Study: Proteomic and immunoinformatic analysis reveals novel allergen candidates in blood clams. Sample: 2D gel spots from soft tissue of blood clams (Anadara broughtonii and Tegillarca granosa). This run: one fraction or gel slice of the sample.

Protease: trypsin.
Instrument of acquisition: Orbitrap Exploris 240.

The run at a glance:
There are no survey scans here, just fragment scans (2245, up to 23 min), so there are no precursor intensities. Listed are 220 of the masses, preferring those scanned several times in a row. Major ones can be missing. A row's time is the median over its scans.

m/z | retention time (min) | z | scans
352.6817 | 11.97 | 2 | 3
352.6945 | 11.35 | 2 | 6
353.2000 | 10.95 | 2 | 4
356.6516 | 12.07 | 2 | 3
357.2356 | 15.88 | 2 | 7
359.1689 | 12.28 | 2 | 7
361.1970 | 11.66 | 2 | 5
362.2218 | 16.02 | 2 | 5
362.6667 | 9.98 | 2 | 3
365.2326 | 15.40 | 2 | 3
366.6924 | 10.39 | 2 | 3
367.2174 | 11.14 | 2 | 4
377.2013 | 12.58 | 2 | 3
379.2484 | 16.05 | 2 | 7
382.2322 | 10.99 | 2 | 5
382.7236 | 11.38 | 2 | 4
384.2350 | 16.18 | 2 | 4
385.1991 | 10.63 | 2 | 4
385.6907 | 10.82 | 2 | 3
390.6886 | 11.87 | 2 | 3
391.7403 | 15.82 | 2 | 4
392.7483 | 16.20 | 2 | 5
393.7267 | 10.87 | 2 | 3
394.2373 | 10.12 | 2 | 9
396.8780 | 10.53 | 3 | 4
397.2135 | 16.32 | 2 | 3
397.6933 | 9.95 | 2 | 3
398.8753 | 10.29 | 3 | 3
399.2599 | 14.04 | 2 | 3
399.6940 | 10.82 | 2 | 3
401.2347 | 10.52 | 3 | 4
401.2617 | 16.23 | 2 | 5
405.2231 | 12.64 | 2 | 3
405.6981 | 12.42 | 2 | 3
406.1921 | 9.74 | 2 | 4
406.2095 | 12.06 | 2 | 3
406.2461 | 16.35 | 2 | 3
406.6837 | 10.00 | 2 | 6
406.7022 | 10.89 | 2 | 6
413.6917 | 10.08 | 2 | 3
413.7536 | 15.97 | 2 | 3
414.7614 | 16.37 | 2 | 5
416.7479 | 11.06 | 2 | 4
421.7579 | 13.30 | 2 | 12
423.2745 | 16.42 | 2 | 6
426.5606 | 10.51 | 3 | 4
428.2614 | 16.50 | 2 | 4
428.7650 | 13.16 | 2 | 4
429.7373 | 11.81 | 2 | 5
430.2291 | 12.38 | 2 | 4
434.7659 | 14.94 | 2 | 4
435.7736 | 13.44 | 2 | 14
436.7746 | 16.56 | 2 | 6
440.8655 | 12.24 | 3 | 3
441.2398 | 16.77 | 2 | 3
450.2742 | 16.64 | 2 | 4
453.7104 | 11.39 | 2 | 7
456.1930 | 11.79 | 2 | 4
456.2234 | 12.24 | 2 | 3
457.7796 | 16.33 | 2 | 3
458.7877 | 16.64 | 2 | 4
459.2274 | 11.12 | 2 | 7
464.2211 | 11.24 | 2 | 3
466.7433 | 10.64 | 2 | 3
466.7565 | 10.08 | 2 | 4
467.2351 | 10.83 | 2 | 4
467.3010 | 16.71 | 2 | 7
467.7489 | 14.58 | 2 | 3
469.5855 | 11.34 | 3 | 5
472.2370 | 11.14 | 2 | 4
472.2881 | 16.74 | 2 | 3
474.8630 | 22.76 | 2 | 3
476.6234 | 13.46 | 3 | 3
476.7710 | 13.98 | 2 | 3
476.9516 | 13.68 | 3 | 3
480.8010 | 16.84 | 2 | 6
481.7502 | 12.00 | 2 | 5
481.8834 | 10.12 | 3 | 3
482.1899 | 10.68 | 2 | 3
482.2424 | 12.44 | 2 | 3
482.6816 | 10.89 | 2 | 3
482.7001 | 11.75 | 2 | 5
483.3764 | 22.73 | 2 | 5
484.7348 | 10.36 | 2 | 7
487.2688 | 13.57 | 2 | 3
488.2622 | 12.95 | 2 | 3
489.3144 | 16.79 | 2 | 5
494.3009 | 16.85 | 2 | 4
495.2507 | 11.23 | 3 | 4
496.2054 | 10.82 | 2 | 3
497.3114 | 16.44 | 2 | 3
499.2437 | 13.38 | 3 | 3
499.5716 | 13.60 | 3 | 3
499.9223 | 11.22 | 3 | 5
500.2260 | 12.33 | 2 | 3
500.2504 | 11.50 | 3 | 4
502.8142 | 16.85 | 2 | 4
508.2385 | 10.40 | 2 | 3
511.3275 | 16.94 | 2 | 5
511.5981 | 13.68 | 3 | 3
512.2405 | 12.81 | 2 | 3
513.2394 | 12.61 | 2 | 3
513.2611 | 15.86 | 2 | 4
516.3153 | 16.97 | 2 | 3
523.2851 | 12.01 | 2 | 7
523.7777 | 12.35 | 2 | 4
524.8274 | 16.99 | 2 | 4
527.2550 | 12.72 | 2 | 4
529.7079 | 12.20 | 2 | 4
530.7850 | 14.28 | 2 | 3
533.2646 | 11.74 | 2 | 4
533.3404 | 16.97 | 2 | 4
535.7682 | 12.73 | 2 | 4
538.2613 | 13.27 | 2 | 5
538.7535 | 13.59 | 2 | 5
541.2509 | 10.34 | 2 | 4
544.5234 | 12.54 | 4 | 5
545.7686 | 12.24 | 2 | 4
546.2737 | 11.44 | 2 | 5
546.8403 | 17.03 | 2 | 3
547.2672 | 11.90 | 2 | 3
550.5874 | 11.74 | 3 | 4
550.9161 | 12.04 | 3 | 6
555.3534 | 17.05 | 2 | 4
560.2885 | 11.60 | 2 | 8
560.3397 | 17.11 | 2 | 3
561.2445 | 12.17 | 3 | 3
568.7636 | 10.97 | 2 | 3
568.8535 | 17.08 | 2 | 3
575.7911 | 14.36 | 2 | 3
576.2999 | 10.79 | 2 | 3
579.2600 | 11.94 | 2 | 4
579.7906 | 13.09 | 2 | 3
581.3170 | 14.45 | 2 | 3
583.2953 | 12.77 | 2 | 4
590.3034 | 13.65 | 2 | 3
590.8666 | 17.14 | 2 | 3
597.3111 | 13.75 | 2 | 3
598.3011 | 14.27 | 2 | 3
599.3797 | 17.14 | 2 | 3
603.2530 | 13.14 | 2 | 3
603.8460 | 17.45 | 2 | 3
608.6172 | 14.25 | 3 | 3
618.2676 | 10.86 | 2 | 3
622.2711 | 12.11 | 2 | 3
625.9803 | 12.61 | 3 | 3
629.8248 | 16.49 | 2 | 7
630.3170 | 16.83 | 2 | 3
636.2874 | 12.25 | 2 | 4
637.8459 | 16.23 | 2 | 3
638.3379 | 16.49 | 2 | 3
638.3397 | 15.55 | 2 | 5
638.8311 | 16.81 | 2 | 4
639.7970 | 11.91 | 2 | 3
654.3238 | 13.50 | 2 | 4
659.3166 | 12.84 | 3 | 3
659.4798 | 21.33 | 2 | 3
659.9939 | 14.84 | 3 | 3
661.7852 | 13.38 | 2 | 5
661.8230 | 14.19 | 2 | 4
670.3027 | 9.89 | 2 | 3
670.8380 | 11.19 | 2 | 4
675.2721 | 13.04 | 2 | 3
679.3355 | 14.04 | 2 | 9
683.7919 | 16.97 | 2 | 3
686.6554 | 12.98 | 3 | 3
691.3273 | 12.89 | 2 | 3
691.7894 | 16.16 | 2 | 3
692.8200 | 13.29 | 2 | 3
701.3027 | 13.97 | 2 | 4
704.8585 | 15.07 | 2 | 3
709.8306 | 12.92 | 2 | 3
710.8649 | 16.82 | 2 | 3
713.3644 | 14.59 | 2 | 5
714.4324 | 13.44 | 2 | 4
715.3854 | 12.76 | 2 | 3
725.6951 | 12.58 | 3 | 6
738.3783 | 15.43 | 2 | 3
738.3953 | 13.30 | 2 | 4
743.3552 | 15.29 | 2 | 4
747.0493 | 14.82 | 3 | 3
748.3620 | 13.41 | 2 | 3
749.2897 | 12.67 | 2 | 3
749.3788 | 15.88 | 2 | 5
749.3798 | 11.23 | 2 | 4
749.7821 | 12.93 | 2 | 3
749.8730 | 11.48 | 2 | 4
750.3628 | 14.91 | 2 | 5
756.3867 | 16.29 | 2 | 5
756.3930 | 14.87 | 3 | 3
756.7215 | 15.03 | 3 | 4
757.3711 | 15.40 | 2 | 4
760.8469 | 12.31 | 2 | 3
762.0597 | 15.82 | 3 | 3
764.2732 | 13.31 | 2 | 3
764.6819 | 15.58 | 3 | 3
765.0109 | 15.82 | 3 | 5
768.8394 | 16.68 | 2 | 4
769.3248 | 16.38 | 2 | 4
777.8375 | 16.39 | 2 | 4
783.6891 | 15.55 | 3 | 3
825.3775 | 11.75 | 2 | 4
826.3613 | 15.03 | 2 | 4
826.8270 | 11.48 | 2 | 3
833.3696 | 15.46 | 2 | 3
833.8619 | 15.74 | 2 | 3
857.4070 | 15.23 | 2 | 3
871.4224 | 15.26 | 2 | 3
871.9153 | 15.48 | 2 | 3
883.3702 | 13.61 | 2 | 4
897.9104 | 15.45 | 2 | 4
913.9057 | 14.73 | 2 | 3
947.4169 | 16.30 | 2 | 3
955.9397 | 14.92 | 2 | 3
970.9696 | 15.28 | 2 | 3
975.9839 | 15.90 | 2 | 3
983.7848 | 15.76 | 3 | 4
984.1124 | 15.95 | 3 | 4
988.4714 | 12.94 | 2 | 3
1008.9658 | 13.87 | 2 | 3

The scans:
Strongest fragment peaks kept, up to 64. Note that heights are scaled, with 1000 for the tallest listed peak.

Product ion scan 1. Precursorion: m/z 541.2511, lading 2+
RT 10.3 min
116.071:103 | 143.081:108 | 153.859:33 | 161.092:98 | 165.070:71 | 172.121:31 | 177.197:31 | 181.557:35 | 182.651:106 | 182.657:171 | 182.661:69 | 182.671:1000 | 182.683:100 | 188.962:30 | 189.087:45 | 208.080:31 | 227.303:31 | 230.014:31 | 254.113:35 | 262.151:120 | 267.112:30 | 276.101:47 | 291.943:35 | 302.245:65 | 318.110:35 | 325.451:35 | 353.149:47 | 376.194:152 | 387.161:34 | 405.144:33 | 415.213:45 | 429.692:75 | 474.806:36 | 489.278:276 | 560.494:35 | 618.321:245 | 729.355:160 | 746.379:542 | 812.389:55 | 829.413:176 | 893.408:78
Top hit: STM[Oxidation]QELNSR - 0.99
Ions assigned:
- 746.379: y6
- 489.278: y4
- 618.321: y5
- 829.413: y7-64
- 729.355: y6-17
- 376.194: y3
- 262.151: y2
- 161.092: a2
- 893.408: y7
- 189.087: b2
- 318.110: b3-18
- 405.144: internal M[Oxidation]QE

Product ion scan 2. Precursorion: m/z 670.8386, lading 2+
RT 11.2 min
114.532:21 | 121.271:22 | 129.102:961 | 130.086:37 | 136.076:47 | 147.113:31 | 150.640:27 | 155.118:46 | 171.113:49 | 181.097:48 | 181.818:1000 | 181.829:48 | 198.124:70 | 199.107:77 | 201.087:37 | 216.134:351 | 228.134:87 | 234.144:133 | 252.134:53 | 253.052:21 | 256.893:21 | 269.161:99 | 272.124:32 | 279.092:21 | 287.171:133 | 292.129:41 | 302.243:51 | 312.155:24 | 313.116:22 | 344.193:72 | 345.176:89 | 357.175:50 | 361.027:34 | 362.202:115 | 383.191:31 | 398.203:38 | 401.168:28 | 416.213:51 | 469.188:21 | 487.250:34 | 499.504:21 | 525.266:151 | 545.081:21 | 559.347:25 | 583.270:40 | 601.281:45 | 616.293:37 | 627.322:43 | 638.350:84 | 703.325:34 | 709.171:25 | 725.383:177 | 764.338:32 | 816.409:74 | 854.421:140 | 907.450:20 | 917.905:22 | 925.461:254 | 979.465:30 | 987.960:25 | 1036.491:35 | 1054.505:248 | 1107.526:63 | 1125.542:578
Top hit: SKAEAESLYQSK - 0.99
Ions assigned:
- 129.102: y1-18
- 1125.542: y10
- 216.134: b2
- 925.461: y8
- 1054.505: y9
- 725.383: y6
- 525.266: y4
- 854.421: y7
- 234.144: y2
- 287.171: b3
- 362.202: y3
- 269.161: b3-18
- 345.176: y3-17
- 638.350: y5
- 199.107: b2-17
- 816.409: b8
- 344.193: y3-18
- 198.124: b2-18
- 1107.526: b10
- 416.213: b4
- 136.076: Imm-Y
- 627.322: y11^2+
- 292.129: internal YQ
- 398.203: b4-18
- 130.086: y1-17
- 616.293: b6
- 201.087: internal AE
- 1036.491: y9-18
- 487.250: b5
- 703.325: b7
- 272.124: internal AEA
- 147.113: y1
- 979.465: b9
- 401.168: internal AEAE
- 907.450: y8-18

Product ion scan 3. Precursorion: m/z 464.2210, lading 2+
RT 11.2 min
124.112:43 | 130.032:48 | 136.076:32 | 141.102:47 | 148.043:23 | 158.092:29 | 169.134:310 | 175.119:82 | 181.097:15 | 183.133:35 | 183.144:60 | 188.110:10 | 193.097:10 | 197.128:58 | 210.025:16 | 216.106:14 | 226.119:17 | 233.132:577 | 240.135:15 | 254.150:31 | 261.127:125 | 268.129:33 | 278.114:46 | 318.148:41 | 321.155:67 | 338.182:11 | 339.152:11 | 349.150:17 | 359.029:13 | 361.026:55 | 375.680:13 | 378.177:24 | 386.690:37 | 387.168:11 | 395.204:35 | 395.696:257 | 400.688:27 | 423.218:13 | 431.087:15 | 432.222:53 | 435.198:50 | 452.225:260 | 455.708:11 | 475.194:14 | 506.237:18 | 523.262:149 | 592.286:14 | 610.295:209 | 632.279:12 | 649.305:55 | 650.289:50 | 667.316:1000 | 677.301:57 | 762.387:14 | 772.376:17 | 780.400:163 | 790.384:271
Top hit: M[Oxidation]ISQNYR - 0.99
Ions assigned:
- 667.316: y5
- 233.132: a2
- 452.225: y3
- 780.400: y6
- 261.127: b2
- 175.119: y1
- 321.155: y2-17
- 197.128: b2-64
- 649.305: y5-18
- 432.222: parent-64^2+
- 435.198: y3-17
- 650.289: y5-17
- 278.114: internal NY
- 136.076: Imm-Y
- 158.092: y1-17
- 762.387: y6-18
- 455.708: parent-17^2+
- 338.182: y2

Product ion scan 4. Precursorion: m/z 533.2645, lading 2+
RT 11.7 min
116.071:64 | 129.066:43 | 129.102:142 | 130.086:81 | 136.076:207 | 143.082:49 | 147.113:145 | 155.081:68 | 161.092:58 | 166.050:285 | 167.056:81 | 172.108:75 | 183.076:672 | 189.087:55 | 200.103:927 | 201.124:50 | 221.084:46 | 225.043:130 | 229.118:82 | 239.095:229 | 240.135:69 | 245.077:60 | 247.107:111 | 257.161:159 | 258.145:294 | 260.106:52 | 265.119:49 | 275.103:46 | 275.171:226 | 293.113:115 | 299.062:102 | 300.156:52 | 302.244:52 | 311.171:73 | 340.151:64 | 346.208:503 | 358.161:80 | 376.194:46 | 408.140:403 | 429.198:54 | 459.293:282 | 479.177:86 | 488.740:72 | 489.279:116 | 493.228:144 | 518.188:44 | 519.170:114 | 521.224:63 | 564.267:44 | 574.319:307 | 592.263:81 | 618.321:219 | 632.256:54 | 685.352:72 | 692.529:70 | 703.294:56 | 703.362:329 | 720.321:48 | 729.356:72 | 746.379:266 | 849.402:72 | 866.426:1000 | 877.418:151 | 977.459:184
Top hit: AQYEDIAQK - 0.95
Ions assigned:
- 866.426: y7
- 200.103: b2
- 183.076: b2-17
- 346.208: y3
- 408.140: internal YED
- 703.362: y6
- 574.319: y5
- 258.145: y2-17
- 459.293: y4
- 275.171: y2
- 136.076: Imm-Y
- 977.459: y8-17
- 257.161: y2-18
- 147.113: y1
- 129.102: y1-18
- 293.113: internal YE
- 229.118: internal DI
- 130.086: y1-17
- 358.161: internal EDI
- 172.108: a2
- 685.352: y6-18
- 849.402: y7-17
- 488.740: y8-18^2+
- 340.151: internal EDI-18
- 521.224: internal YEDI
- 245.077: internal ED
- 703.294: b6-17
- 429.198: internal EDIA
- 300.156: internal DIA
- 201.124: internal DI-28
- 265.119: internal YE-28
- 720.321: b6
- 275.103: internal YE-18

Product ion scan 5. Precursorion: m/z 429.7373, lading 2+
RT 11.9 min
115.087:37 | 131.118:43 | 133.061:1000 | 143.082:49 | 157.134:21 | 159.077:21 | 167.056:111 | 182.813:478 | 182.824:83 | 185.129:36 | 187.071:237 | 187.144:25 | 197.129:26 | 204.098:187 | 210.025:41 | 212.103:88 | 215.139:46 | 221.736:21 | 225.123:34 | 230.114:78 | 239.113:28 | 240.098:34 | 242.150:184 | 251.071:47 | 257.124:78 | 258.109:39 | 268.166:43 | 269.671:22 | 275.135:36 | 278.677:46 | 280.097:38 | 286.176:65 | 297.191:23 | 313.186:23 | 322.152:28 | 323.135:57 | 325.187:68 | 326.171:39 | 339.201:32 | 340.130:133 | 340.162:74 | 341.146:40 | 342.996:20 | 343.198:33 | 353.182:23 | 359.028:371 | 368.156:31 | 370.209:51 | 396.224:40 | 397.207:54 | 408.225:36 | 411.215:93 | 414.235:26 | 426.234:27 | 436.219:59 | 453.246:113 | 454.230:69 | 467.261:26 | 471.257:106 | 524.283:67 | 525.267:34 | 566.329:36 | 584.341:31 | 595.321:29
Top hit: IQQTIAAN - 0.99
Ions assigned:
- 133.061: y1
- 187.071: y2-17
- 204.098: y2
- 242.150: b2
- 453.246: b4-18
- 471.257: b4
- 212.103: internal QT-18
- 257.124: y3-18
- 230.114: internal QT
- 454.230: b4-17
- 325.187: internal QTI-18
- 286.176: internal TIA
- 370.209: b3
- 143.082: internal AA
- 215.139: internal TI
- 268.166: internal TIA-18
- 258.109: y3-17
- 115.087: internal AA-28
- 566.329: b5-18
- 275.135: y3
- 185.129: internal IA
- 225.123: b2-17
- 343.198: internal QTI
- 584.341: b5
- 414.235: internal QTIA
- 197.129: internal TI-18
- 187.144: internal TI-28
- 353.182: b3-17
- 157.134: internal IA-28

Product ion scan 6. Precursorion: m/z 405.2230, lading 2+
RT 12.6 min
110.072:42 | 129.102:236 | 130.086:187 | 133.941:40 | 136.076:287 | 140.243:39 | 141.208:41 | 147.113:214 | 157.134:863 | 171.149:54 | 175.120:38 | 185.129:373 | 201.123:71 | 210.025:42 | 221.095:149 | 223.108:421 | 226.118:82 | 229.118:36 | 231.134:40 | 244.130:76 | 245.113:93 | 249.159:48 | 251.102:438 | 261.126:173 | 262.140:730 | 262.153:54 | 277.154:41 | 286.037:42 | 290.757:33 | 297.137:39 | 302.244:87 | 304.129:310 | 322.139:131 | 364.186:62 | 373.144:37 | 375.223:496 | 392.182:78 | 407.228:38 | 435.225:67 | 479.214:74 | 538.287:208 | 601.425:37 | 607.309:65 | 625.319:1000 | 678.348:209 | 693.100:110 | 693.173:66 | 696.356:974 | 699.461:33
Top hit: LASYLDK - 0.99
Ions assigned:
- 625.319: y5
- 696.356: y6
- 157.134: a2
- 262.140: y2
- 375.223: y3
- 251.102: internal SY
- 223.108: internal SY-28
- 185.129: b2
- 304.129: internal ASY-18
- 136.076: Imm-Y
- 129.102: y1-18
- 147.113: y1
- 678.348: y6-18
- 538.287: y4
- 130.086: y1-17
- 322.139: internal ASY
- 245.113: y2-17
- 392.182: internal YLD
- 244.130: y2-18
- 479.214: internal SYLD
- 201.123: internal LD-28
- 435.225: b4
- 607.309: y5-18
- 364.186: internal SYL
- 249.159: internal YL-28
- 277.154: internal YL
- 407.228: a4
- 229.118: internal LD

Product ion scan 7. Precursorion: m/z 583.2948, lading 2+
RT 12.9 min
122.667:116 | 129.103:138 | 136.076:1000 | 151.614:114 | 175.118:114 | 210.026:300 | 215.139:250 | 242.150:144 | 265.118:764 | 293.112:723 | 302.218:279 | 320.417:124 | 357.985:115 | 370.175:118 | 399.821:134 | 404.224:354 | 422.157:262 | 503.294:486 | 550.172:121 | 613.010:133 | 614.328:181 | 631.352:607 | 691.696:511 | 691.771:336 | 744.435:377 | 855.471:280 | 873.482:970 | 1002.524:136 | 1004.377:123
Top hit: YEELQVTAGR - 0.99
Ions assigned:
- 136.076: Imm-Y
- 873.482: y8
- 265.118: a2
- 293.112: b2
- 631.352: y6
- 503.294: y5
- 744.435: y7
- 404.224: y4
- 855.471: y8-18
- 422.157: b3
- 614.328: y6-17
- 242.150: internal LQ
- 1002.524: y9
- 175.118: y1

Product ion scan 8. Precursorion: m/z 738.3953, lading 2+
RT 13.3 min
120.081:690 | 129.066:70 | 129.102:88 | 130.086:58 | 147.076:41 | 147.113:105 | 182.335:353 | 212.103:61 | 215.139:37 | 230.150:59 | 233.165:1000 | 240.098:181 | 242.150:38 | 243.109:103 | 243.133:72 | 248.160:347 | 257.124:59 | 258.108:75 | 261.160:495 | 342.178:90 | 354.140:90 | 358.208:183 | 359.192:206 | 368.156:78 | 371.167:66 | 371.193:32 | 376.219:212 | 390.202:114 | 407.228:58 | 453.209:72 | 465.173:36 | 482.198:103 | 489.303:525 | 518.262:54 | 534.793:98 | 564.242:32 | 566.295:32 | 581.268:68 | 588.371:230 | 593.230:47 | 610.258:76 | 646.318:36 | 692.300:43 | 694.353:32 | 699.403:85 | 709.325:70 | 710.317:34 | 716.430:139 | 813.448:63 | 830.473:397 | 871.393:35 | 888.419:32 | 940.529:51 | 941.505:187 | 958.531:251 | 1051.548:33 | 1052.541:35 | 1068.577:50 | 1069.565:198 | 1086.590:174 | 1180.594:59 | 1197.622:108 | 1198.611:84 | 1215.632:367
Top hit: FLEQQNQVLQTK - 0.99
Ions assigned:
- 233.165: a2
- 120.081: Imm-F
- 489.303: y4
- 261.160: b2
- 830.473: y7
- 1215.632: y10
- 248.160: y2
- 958.531: y8
- 588.371: y5
- 376.219: y3
- 359.192: y3-17
- 1069.565: y9-17
- 941.505: y8-17
- 358.208: y3-18
- 240.098: internal EQ-18
- 1086.590: y9
- 716.430: y6
- 390.202: b3
- 1197.622: y10-18
- 147.113: y1
- 243.109: internal QN
- 534.793: y9-18^2+
- 342.178: internal NQV
- 129.102: y1-18
- 699.403: y6-17
- 1198.611: y10-17
- 258.108: internal EQ
- 243.133: internal LE
- 371.167: internal QQN
- 813.448: y7-17
- 257.124: internal QQ
- 230.150: y2-18
- 130.086: y1-17
- 407.228: y7-17^2+
- 518.262: b4
- 940.529: y8-18
- 1068.577: y9-18
- 242.150: internal LQ
- 215.139: internal LE-28
- 646.318: b5
- 871.393: b7-17
- 371.193: internal LEQ
- 888.419: b7

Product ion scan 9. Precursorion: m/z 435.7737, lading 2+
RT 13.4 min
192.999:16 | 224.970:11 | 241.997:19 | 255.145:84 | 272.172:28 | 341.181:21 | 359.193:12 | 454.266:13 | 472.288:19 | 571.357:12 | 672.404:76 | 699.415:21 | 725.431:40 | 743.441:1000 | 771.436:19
Top hit: [Dimethyl]-VATVSLPR - 0.90
Ions assigned:
- 743.441: y7
- 255.145: y2-17
- 672.404: y6
- 725.431: y7-18
- 272.172: y2
- 472.288: y4
- 359.193: internal ATVS
- 571.357: y5

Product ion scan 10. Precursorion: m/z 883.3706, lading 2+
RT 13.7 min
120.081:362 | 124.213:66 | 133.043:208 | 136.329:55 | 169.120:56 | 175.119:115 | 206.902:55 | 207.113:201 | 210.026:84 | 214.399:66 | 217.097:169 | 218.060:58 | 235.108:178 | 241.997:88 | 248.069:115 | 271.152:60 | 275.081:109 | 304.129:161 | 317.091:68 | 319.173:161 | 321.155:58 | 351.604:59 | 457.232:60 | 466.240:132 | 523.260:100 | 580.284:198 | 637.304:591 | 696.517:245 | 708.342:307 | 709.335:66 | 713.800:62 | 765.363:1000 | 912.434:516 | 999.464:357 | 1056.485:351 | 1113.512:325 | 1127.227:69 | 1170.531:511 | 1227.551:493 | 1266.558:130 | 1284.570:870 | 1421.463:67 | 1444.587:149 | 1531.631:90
Top hit: FSSC[Carbamidomethyl]GGGGGSFGAGGGFGSR - 0.99
Ions assigned:
- 765.363: y9
- 1284.570: y16
- 637.304: y7
- 912.434: y10
- 1170.531: y14
- 1227.551: y15
- 120.081: Imm-F
- 999.464: y11
- 1056.485: y12
- 1113.512: y13
- 708.342: y8
- 133.043: Imm-C(cam)
- 207.113: a2
- 580.284: y6
- 235.108: b2
- 217.097: b2-18
- 319.173: y3
- 304.129: b3-18
- 466.240: y4
- 1266.558: y16-18
- 175.119: y1
- 248.069: internal SC[Carbamidomethyl]
- 275.081: internal C[Carbamidomethyl]GG
- 523.260: y5
- 1531.631: y18
- 713.800: y17-18^2+
- 218.060: internal C[Carbamidomethyl]G

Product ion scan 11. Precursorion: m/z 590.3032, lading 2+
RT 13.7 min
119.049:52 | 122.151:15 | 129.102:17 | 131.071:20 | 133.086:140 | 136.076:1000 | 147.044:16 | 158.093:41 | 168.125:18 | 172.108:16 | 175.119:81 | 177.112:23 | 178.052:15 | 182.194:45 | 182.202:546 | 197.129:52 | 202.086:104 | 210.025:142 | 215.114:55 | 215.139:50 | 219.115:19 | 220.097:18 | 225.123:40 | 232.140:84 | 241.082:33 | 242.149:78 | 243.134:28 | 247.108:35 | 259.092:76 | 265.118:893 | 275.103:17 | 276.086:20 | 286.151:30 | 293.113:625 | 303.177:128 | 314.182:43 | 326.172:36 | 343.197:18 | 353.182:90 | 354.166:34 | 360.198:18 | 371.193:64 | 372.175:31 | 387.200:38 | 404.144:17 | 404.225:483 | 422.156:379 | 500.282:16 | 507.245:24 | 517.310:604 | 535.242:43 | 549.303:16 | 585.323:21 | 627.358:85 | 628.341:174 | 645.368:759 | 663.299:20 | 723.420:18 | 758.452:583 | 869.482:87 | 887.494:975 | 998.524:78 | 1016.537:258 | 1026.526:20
Top hit: YEELQITAGR - 0.99
Ions assigned:
- 136.076: Imm-Y
- 887.494: y8
- 265.118: a2
- 645.368: y6
- 293.113: b2
- 517.310: y5
- 758.452: y7
- 404.225: y4
- 422.156: b3
- 1016.537: y9
- 628.341: y6-17
- 303.177: y3
- 353.182: internal ELQ-18
- 869.482: y8-18
- 627.358: y6-18
- 232.140: y2
- 175.119: y1
- 242.149: internal LQ
- 998.524: y9-18
- 259.092: internal EE
- 371.193: internal ELQ
- 215.114: y2-17
- 197.129: internal IT-18
- 215.139: internal IT
- 535.242: b4
- 314.182: y6-18^2+
- 158.093: y1-17
- 225.123: internal EL-18
- 387.200: y4-17
- 354.166: internal EEL-18
- 241.082: internal EE-18
- 372.175: internal EEL
- 286.151: y3-17
- 243.134: internal EL
- 507.245: a4
- 663.299: b5
- 343.197: internal QIT
- 404.144: b3-18
- 275.103: b2-18
- 500.282: y5-17

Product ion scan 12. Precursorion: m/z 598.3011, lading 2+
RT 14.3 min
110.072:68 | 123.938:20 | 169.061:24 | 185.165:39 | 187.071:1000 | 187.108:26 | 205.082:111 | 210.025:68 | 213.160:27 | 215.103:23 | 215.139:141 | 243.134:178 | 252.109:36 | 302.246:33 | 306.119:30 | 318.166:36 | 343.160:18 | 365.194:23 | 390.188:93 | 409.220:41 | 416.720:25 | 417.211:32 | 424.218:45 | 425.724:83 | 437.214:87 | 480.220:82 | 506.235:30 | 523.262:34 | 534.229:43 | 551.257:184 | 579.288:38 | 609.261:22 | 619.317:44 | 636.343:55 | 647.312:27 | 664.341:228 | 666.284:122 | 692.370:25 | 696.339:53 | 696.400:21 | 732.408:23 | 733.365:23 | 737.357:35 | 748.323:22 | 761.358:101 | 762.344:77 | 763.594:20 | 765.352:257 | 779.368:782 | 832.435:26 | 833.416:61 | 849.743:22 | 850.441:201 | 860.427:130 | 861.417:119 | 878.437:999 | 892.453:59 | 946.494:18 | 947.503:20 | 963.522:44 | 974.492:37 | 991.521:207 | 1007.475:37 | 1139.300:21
Top hit: LGEHNIDVLEG - 0.99
Ions assigned:
- 187.071: y2-18
- 878.437: b8
- 779.368: b7
- 664.341: b6
- 991.521: b9
- 850.441: a8
- 551.257: b5
- 243.134: internal LE
- 215.139: internal LE-28
- 860.427: b8-18
- 861.417: b8-17
- 205.082: y2
- 761.358: b7-18
- 390.188: b7^2+
- 437.214: b4
- 480.220: internal HNID
- 762.344: b7-17
- 110.072: Imm-H
- 636.343: a6
- 963.522: a9
- 534.229: b5-17
- 409.220: a4
- 185.165: internal VL-28
- 1007.475: y9-18
- 974.492: b9-17
- 252.109: internal HN
- 318.166: y3
- 523.262: a5
- 647.312: b6-17
- 213.160: internal VL
- 187.108: internal DV-28
- 215.103: internal DV
- 365.194: internal HNI
- 343.160: internal NID

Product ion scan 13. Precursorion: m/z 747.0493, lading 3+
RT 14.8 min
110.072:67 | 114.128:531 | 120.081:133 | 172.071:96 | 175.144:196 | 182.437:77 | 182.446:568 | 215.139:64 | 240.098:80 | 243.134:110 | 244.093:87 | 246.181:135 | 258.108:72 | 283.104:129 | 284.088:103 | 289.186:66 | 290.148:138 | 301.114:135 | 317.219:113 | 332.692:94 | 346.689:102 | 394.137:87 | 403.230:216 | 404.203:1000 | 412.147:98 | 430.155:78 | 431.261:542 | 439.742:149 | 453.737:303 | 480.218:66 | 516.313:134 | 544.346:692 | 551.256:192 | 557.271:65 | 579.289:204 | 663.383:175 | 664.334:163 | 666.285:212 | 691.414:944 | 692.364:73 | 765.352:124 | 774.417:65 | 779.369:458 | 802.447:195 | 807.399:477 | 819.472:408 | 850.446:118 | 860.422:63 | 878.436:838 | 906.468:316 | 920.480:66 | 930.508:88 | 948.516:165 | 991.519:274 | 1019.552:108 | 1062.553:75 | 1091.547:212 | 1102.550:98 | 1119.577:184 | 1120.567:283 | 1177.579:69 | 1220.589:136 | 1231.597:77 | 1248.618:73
Top hit: LGEHNIE[Methyl]VLEGNEQFINAAK - 0.90
Ions assigned:
- 404.203: b7^2+
- 807.399: b7
- 906.468: b8
- 453.737: b8^2+
- 403.230: y4
- 1091.547: y10
- 551.256: b5
- 663.383: y6
- 664.334: b6
- 1220.589: y11
- 301.114: internal EGN
- 516.313: y5
- 120.081: Imm-F
- 283.104: internal EGN-18
- 1019.552: b9
- 430.155: internal EGNE
- 110.072: Imm-H
- 920.480: y8
- 289.186: y3
- 774.417: y7-17

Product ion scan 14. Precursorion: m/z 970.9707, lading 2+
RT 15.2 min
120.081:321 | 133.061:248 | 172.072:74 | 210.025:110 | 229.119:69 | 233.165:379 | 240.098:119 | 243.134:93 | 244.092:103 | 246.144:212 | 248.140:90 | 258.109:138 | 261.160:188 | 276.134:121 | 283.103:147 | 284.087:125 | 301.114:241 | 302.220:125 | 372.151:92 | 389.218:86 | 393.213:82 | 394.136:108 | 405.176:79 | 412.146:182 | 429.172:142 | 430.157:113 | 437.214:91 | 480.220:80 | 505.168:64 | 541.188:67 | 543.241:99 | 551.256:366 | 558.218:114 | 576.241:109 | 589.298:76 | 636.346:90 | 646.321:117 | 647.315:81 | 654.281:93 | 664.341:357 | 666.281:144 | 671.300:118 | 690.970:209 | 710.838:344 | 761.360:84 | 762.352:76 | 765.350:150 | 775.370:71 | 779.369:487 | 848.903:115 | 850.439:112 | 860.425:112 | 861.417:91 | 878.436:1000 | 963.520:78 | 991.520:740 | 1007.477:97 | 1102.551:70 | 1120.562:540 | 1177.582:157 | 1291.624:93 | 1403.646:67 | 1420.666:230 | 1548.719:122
Compared with scan 12, the neutral mass is about 745.34 Da heavier. The peaks in common include that scan's b4, b5, b6, b7, b8 and b9.
Top hit: LGEHNIDVLEGNEQFIN - 0.99
Ions assigned:
- 878.436: b8
- 991.520: b9
- 1120.562: b10
- 779.369: b7
- 233.165: internal FI-28
- 551.256: b5
- 664.341: b6
- 710.838: b13^2+
- 120.081: Imm-F
- 133.061: y1
- 301.114: internal EGN
- 1420.666: b13
- 246.144: y2
- 261.160: internal FI
- 1177.582: b11
- 283.103: internal EGN-18
- 429.172: internal GNEQ
- 258.109: internal EQ
- 1548.719: b14
- 276.134: internal QF
- 240.098: internal EQ-18
- 646.321: b12^2+
- 430.157: internal EGNE
- 850.439: a8
- 860.425: b8-18
- 244.092: internal NE
- 1291.624: b12
- 243.134: internal LE
- 372.151: internal NEQ
- 861.417: b8-17
- 437.214: b4
- 636.346: a6
- 248.140: internal QF-28
- 389.218: internal QFI
- 761.360: b7-18
- 393.213: y3
- 647.315: b6-17
- 480.220: internal HNID
- 405.176: internal EQF
- 963.520: a9
- 589.298: b11^2+
- 172.072: internal GN
- 1102.551: b10-18
- 229.119: y2-17
- 1403.646: b13-17

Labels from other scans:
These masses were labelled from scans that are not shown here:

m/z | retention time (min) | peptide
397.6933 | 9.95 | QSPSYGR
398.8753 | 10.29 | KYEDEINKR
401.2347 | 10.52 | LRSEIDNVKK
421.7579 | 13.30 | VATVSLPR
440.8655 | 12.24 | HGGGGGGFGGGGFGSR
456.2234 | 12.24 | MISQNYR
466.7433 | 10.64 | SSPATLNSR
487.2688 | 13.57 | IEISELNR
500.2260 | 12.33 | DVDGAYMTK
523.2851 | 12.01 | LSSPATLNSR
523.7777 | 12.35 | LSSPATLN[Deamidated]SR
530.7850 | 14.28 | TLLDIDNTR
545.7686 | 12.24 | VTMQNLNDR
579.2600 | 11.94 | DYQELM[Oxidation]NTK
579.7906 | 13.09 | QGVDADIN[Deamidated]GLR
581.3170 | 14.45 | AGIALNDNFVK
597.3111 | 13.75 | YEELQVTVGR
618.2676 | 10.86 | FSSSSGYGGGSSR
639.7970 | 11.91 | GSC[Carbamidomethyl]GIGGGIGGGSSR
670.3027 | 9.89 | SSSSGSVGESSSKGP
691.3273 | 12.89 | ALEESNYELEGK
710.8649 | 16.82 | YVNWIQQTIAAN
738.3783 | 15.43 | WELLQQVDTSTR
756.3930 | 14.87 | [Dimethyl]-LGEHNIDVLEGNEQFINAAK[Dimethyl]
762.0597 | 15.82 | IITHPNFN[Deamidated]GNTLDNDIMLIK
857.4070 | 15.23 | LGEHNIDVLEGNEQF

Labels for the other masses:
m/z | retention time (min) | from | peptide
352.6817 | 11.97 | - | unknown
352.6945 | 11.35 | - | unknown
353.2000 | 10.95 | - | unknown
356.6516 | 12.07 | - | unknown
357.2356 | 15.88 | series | probably an ethoxylated polymer, one of a series 44.026 Da apart in neutral mass
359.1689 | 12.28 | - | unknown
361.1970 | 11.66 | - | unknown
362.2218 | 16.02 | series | probably an ethoxylated polymer, one of a series 44.026 Da apart in neutral mass
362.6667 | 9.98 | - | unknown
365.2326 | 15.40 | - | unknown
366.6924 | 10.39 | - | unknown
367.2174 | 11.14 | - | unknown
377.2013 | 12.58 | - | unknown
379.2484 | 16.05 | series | probably an ethoxylated polymer, one of a series 44.026 Da apart in neutral mass
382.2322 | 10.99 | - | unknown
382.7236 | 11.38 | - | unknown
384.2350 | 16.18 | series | probably an ethoxylated polymer, one of a series 44.026 Da apart in neutral mass
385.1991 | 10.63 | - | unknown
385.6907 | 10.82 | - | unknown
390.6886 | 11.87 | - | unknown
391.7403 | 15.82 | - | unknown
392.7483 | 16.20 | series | probably an ethoxylated polymer, one of a series 44.026 Da apart in neutral mass
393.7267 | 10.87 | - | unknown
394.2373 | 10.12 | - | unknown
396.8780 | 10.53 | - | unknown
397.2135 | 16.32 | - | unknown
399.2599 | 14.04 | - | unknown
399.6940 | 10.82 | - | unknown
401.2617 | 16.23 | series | probably an ethoxylated polymer, one of a series 44.026 Da apart in neutral mass
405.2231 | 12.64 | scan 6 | LASYLDK
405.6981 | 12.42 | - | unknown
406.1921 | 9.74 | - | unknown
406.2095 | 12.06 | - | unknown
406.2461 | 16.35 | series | probably an ethoxylated polymer, one of a series 44.026 Da apart in neutral mass
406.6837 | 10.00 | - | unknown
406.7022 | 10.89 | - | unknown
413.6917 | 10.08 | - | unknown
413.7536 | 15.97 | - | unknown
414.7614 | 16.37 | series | probably an ethoxylated polymer, one of a series 44.026 Da apart in neutral mass
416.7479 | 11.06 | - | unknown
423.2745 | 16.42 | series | probably an ethoxylated polymer, one of a series 44.026 Da apart in neutral mass
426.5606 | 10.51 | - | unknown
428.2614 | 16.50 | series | probably an ethoxylated polymer, one of a series 44.026 Da apart in neutral mass
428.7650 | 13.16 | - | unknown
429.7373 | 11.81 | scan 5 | IQQTIAAN
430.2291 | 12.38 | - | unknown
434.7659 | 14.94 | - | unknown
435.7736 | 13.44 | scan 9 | [Dimethyl]-VATVSLPR
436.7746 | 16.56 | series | probably an ethoxylated polymer, one of a series 44.026 Da apart in neutral mass
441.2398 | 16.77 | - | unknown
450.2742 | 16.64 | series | probably an ethoxylated polymer, one of a series 44.026 Da apart in neutral mass
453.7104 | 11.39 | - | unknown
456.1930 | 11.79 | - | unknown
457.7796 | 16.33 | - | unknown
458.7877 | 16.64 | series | probably an ethoxylated polymer, one of a series 44.026 Da apart in neutral mass
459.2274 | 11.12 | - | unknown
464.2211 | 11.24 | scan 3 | M[Oxidation]ISQNYR
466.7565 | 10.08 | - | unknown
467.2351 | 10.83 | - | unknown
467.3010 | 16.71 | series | probably an ethoxylated polymer, one of a series 44.026 Da apart in neutral mass
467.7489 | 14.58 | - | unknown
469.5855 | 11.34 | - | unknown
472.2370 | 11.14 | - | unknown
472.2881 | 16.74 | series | probably an ethoxylated polymer, one of a series 44.026 Da apart in neutral mass
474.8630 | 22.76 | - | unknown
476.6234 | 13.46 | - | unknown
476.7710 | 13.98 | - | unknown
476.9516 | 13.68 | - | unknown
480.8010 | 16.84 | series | probably an ethoxylated polymer, one of a series 44.026 Da apart in neutral mass
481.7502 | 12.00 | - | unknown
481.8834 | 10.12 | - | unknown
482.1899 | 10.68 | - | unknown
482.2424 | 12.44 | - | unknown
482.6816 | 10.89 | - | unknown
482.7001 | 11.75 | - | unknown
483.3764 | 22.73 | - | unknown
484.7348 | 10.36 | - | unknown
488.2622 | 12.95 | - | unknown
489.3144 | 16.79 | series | probably an ethoxylated polymer, one of a series 44.026 Da apart in neutral mass
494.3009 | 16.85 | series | probably an ethoxylated polymer, one of a series 44.026 Da apart in neutral mass
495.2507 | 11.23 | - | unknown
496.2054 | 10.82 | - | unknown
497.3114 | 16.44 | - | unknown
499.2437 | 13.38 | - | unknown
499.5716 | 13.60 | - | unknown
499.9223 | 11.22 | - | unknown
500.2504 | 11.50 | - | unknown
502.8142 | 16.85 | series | probably an ethoxylated polymer, one of a series 44.026 Da apart in neutral mass
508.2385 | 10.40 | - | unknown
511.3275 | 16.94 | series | probably an ethoxylated polymer, one of a series 44.026 Da apart in neutral mass
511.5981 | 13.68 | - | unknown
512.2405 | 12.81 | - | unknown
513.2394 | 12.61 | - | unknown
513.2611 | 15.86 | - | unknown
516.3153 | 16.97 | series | probably an ethoxylated polymer, one of a series 44.026 Da apart in neutral mass
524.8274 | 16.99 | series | probably an ethoxylated polymer, one of a series 44.026 Da apart in neutral mass
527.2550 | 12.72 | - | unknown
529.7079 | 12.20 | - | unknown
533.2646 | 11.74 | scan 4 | AQYEDIAQK
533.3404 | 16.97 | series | probably an ethoxylated polymer, one of a series 44.026 Da apart in neutral mass
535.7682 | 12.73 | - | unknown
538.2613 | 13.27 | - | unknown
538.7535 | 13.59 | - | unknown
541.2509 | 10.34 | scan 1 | STM[Oxidation]QELNSR
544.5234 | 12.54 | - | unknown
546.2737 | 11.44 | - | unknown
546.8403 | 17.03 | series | probably an ethoxylated polymer, one of a series 44.026 Da apart in neutral mass
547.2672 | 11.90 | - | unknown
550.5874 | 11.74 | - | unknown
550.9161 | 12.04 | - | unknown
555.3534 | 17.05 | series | probably an ethoxylated polymer, one of a series 44.026 Da apart in neutral mass
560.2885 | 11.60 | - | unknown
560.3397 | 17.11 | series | probably an ethoxylated polymer, one of a series 44.026 Da apart in neutral mass
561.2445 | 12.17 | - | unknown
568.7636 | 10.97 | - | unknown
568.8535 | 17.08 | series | probably an ethoxylated polymer, one of a series 44.026 Da apart in neutral mass
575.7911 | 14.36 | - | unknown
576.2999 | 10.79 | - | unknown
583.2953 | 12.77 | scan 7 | YEELQVTAGR
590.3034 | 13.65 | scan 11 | YEELQITAGR
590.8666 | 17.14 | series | probably an ethoxylated polymer, one of a series 44.026 Da apart in neutral mass
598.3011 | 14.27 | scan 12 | LGEHNIDVLEG
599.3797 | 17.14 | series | probably an ethoxylated polymer, one of a series 44.026 Da apart in neutral mass
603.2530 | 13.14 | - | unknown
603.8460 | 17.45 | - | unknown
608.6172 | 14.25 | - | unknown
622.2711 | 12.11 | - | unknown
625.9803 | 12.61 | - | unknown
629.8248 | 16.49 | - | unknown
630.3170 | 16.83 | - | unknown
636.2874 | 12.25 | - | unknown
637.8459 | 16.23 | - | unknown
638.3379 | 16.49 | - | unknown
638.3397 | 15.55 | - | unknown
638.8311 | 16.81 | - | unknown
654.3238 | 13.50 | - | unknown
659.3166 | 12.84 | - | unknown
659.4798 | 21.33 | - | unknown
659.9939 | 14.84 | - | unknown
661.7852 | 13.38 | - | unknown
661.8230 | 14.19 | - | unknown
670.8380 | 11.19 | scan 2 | SKAEAESLYQSK
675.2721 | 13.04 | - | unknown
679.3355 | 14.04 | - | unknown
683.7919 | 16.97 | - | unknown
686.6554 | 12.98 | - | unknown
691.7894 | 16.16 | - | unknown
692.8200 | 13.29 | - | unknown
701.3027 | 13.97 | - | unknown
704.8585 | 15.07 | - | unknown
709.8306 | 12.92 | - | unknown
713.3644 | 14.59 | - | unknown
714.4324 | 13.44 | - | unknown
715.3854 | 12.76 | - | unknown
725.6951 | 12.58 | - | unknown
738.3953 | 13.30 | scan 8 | FLEQQNQVLQTK
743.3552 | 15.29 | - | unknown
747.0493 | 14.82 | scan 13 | LGEHNIE[Methyl]VLEGNEQFINAAK
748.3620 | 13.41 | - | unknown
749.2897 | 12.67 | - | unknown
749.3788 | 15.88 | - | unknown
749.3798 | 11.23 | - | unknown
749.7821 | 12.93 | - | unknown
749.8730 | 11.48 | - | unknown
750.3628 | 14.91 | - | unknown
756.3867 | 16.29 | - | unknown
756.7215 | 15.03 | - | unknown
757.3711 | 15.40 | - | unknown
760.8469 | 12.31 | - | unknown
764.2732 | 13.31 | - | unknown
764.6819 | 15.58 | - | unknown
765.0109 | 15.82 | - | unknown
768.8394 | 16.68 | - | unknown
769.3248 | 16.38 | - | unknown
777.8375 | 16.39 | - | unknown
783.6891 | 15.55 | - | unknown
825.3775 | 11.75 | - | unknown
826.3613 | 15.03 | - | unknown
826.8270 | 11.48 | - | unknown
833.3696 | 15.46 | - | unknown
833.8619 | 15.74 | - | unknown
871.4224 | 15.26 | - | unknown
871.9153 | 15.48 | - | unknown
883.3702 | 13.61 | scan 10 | FSSC[Carbamidomethyl]GGGGGSFGAGGGFGSR
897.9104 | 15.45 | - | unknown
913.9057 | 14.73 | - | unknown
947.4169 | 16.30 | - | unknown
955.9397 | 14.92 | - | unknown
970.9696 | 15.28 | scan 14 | LGEHNIDVLEGNEQFIN
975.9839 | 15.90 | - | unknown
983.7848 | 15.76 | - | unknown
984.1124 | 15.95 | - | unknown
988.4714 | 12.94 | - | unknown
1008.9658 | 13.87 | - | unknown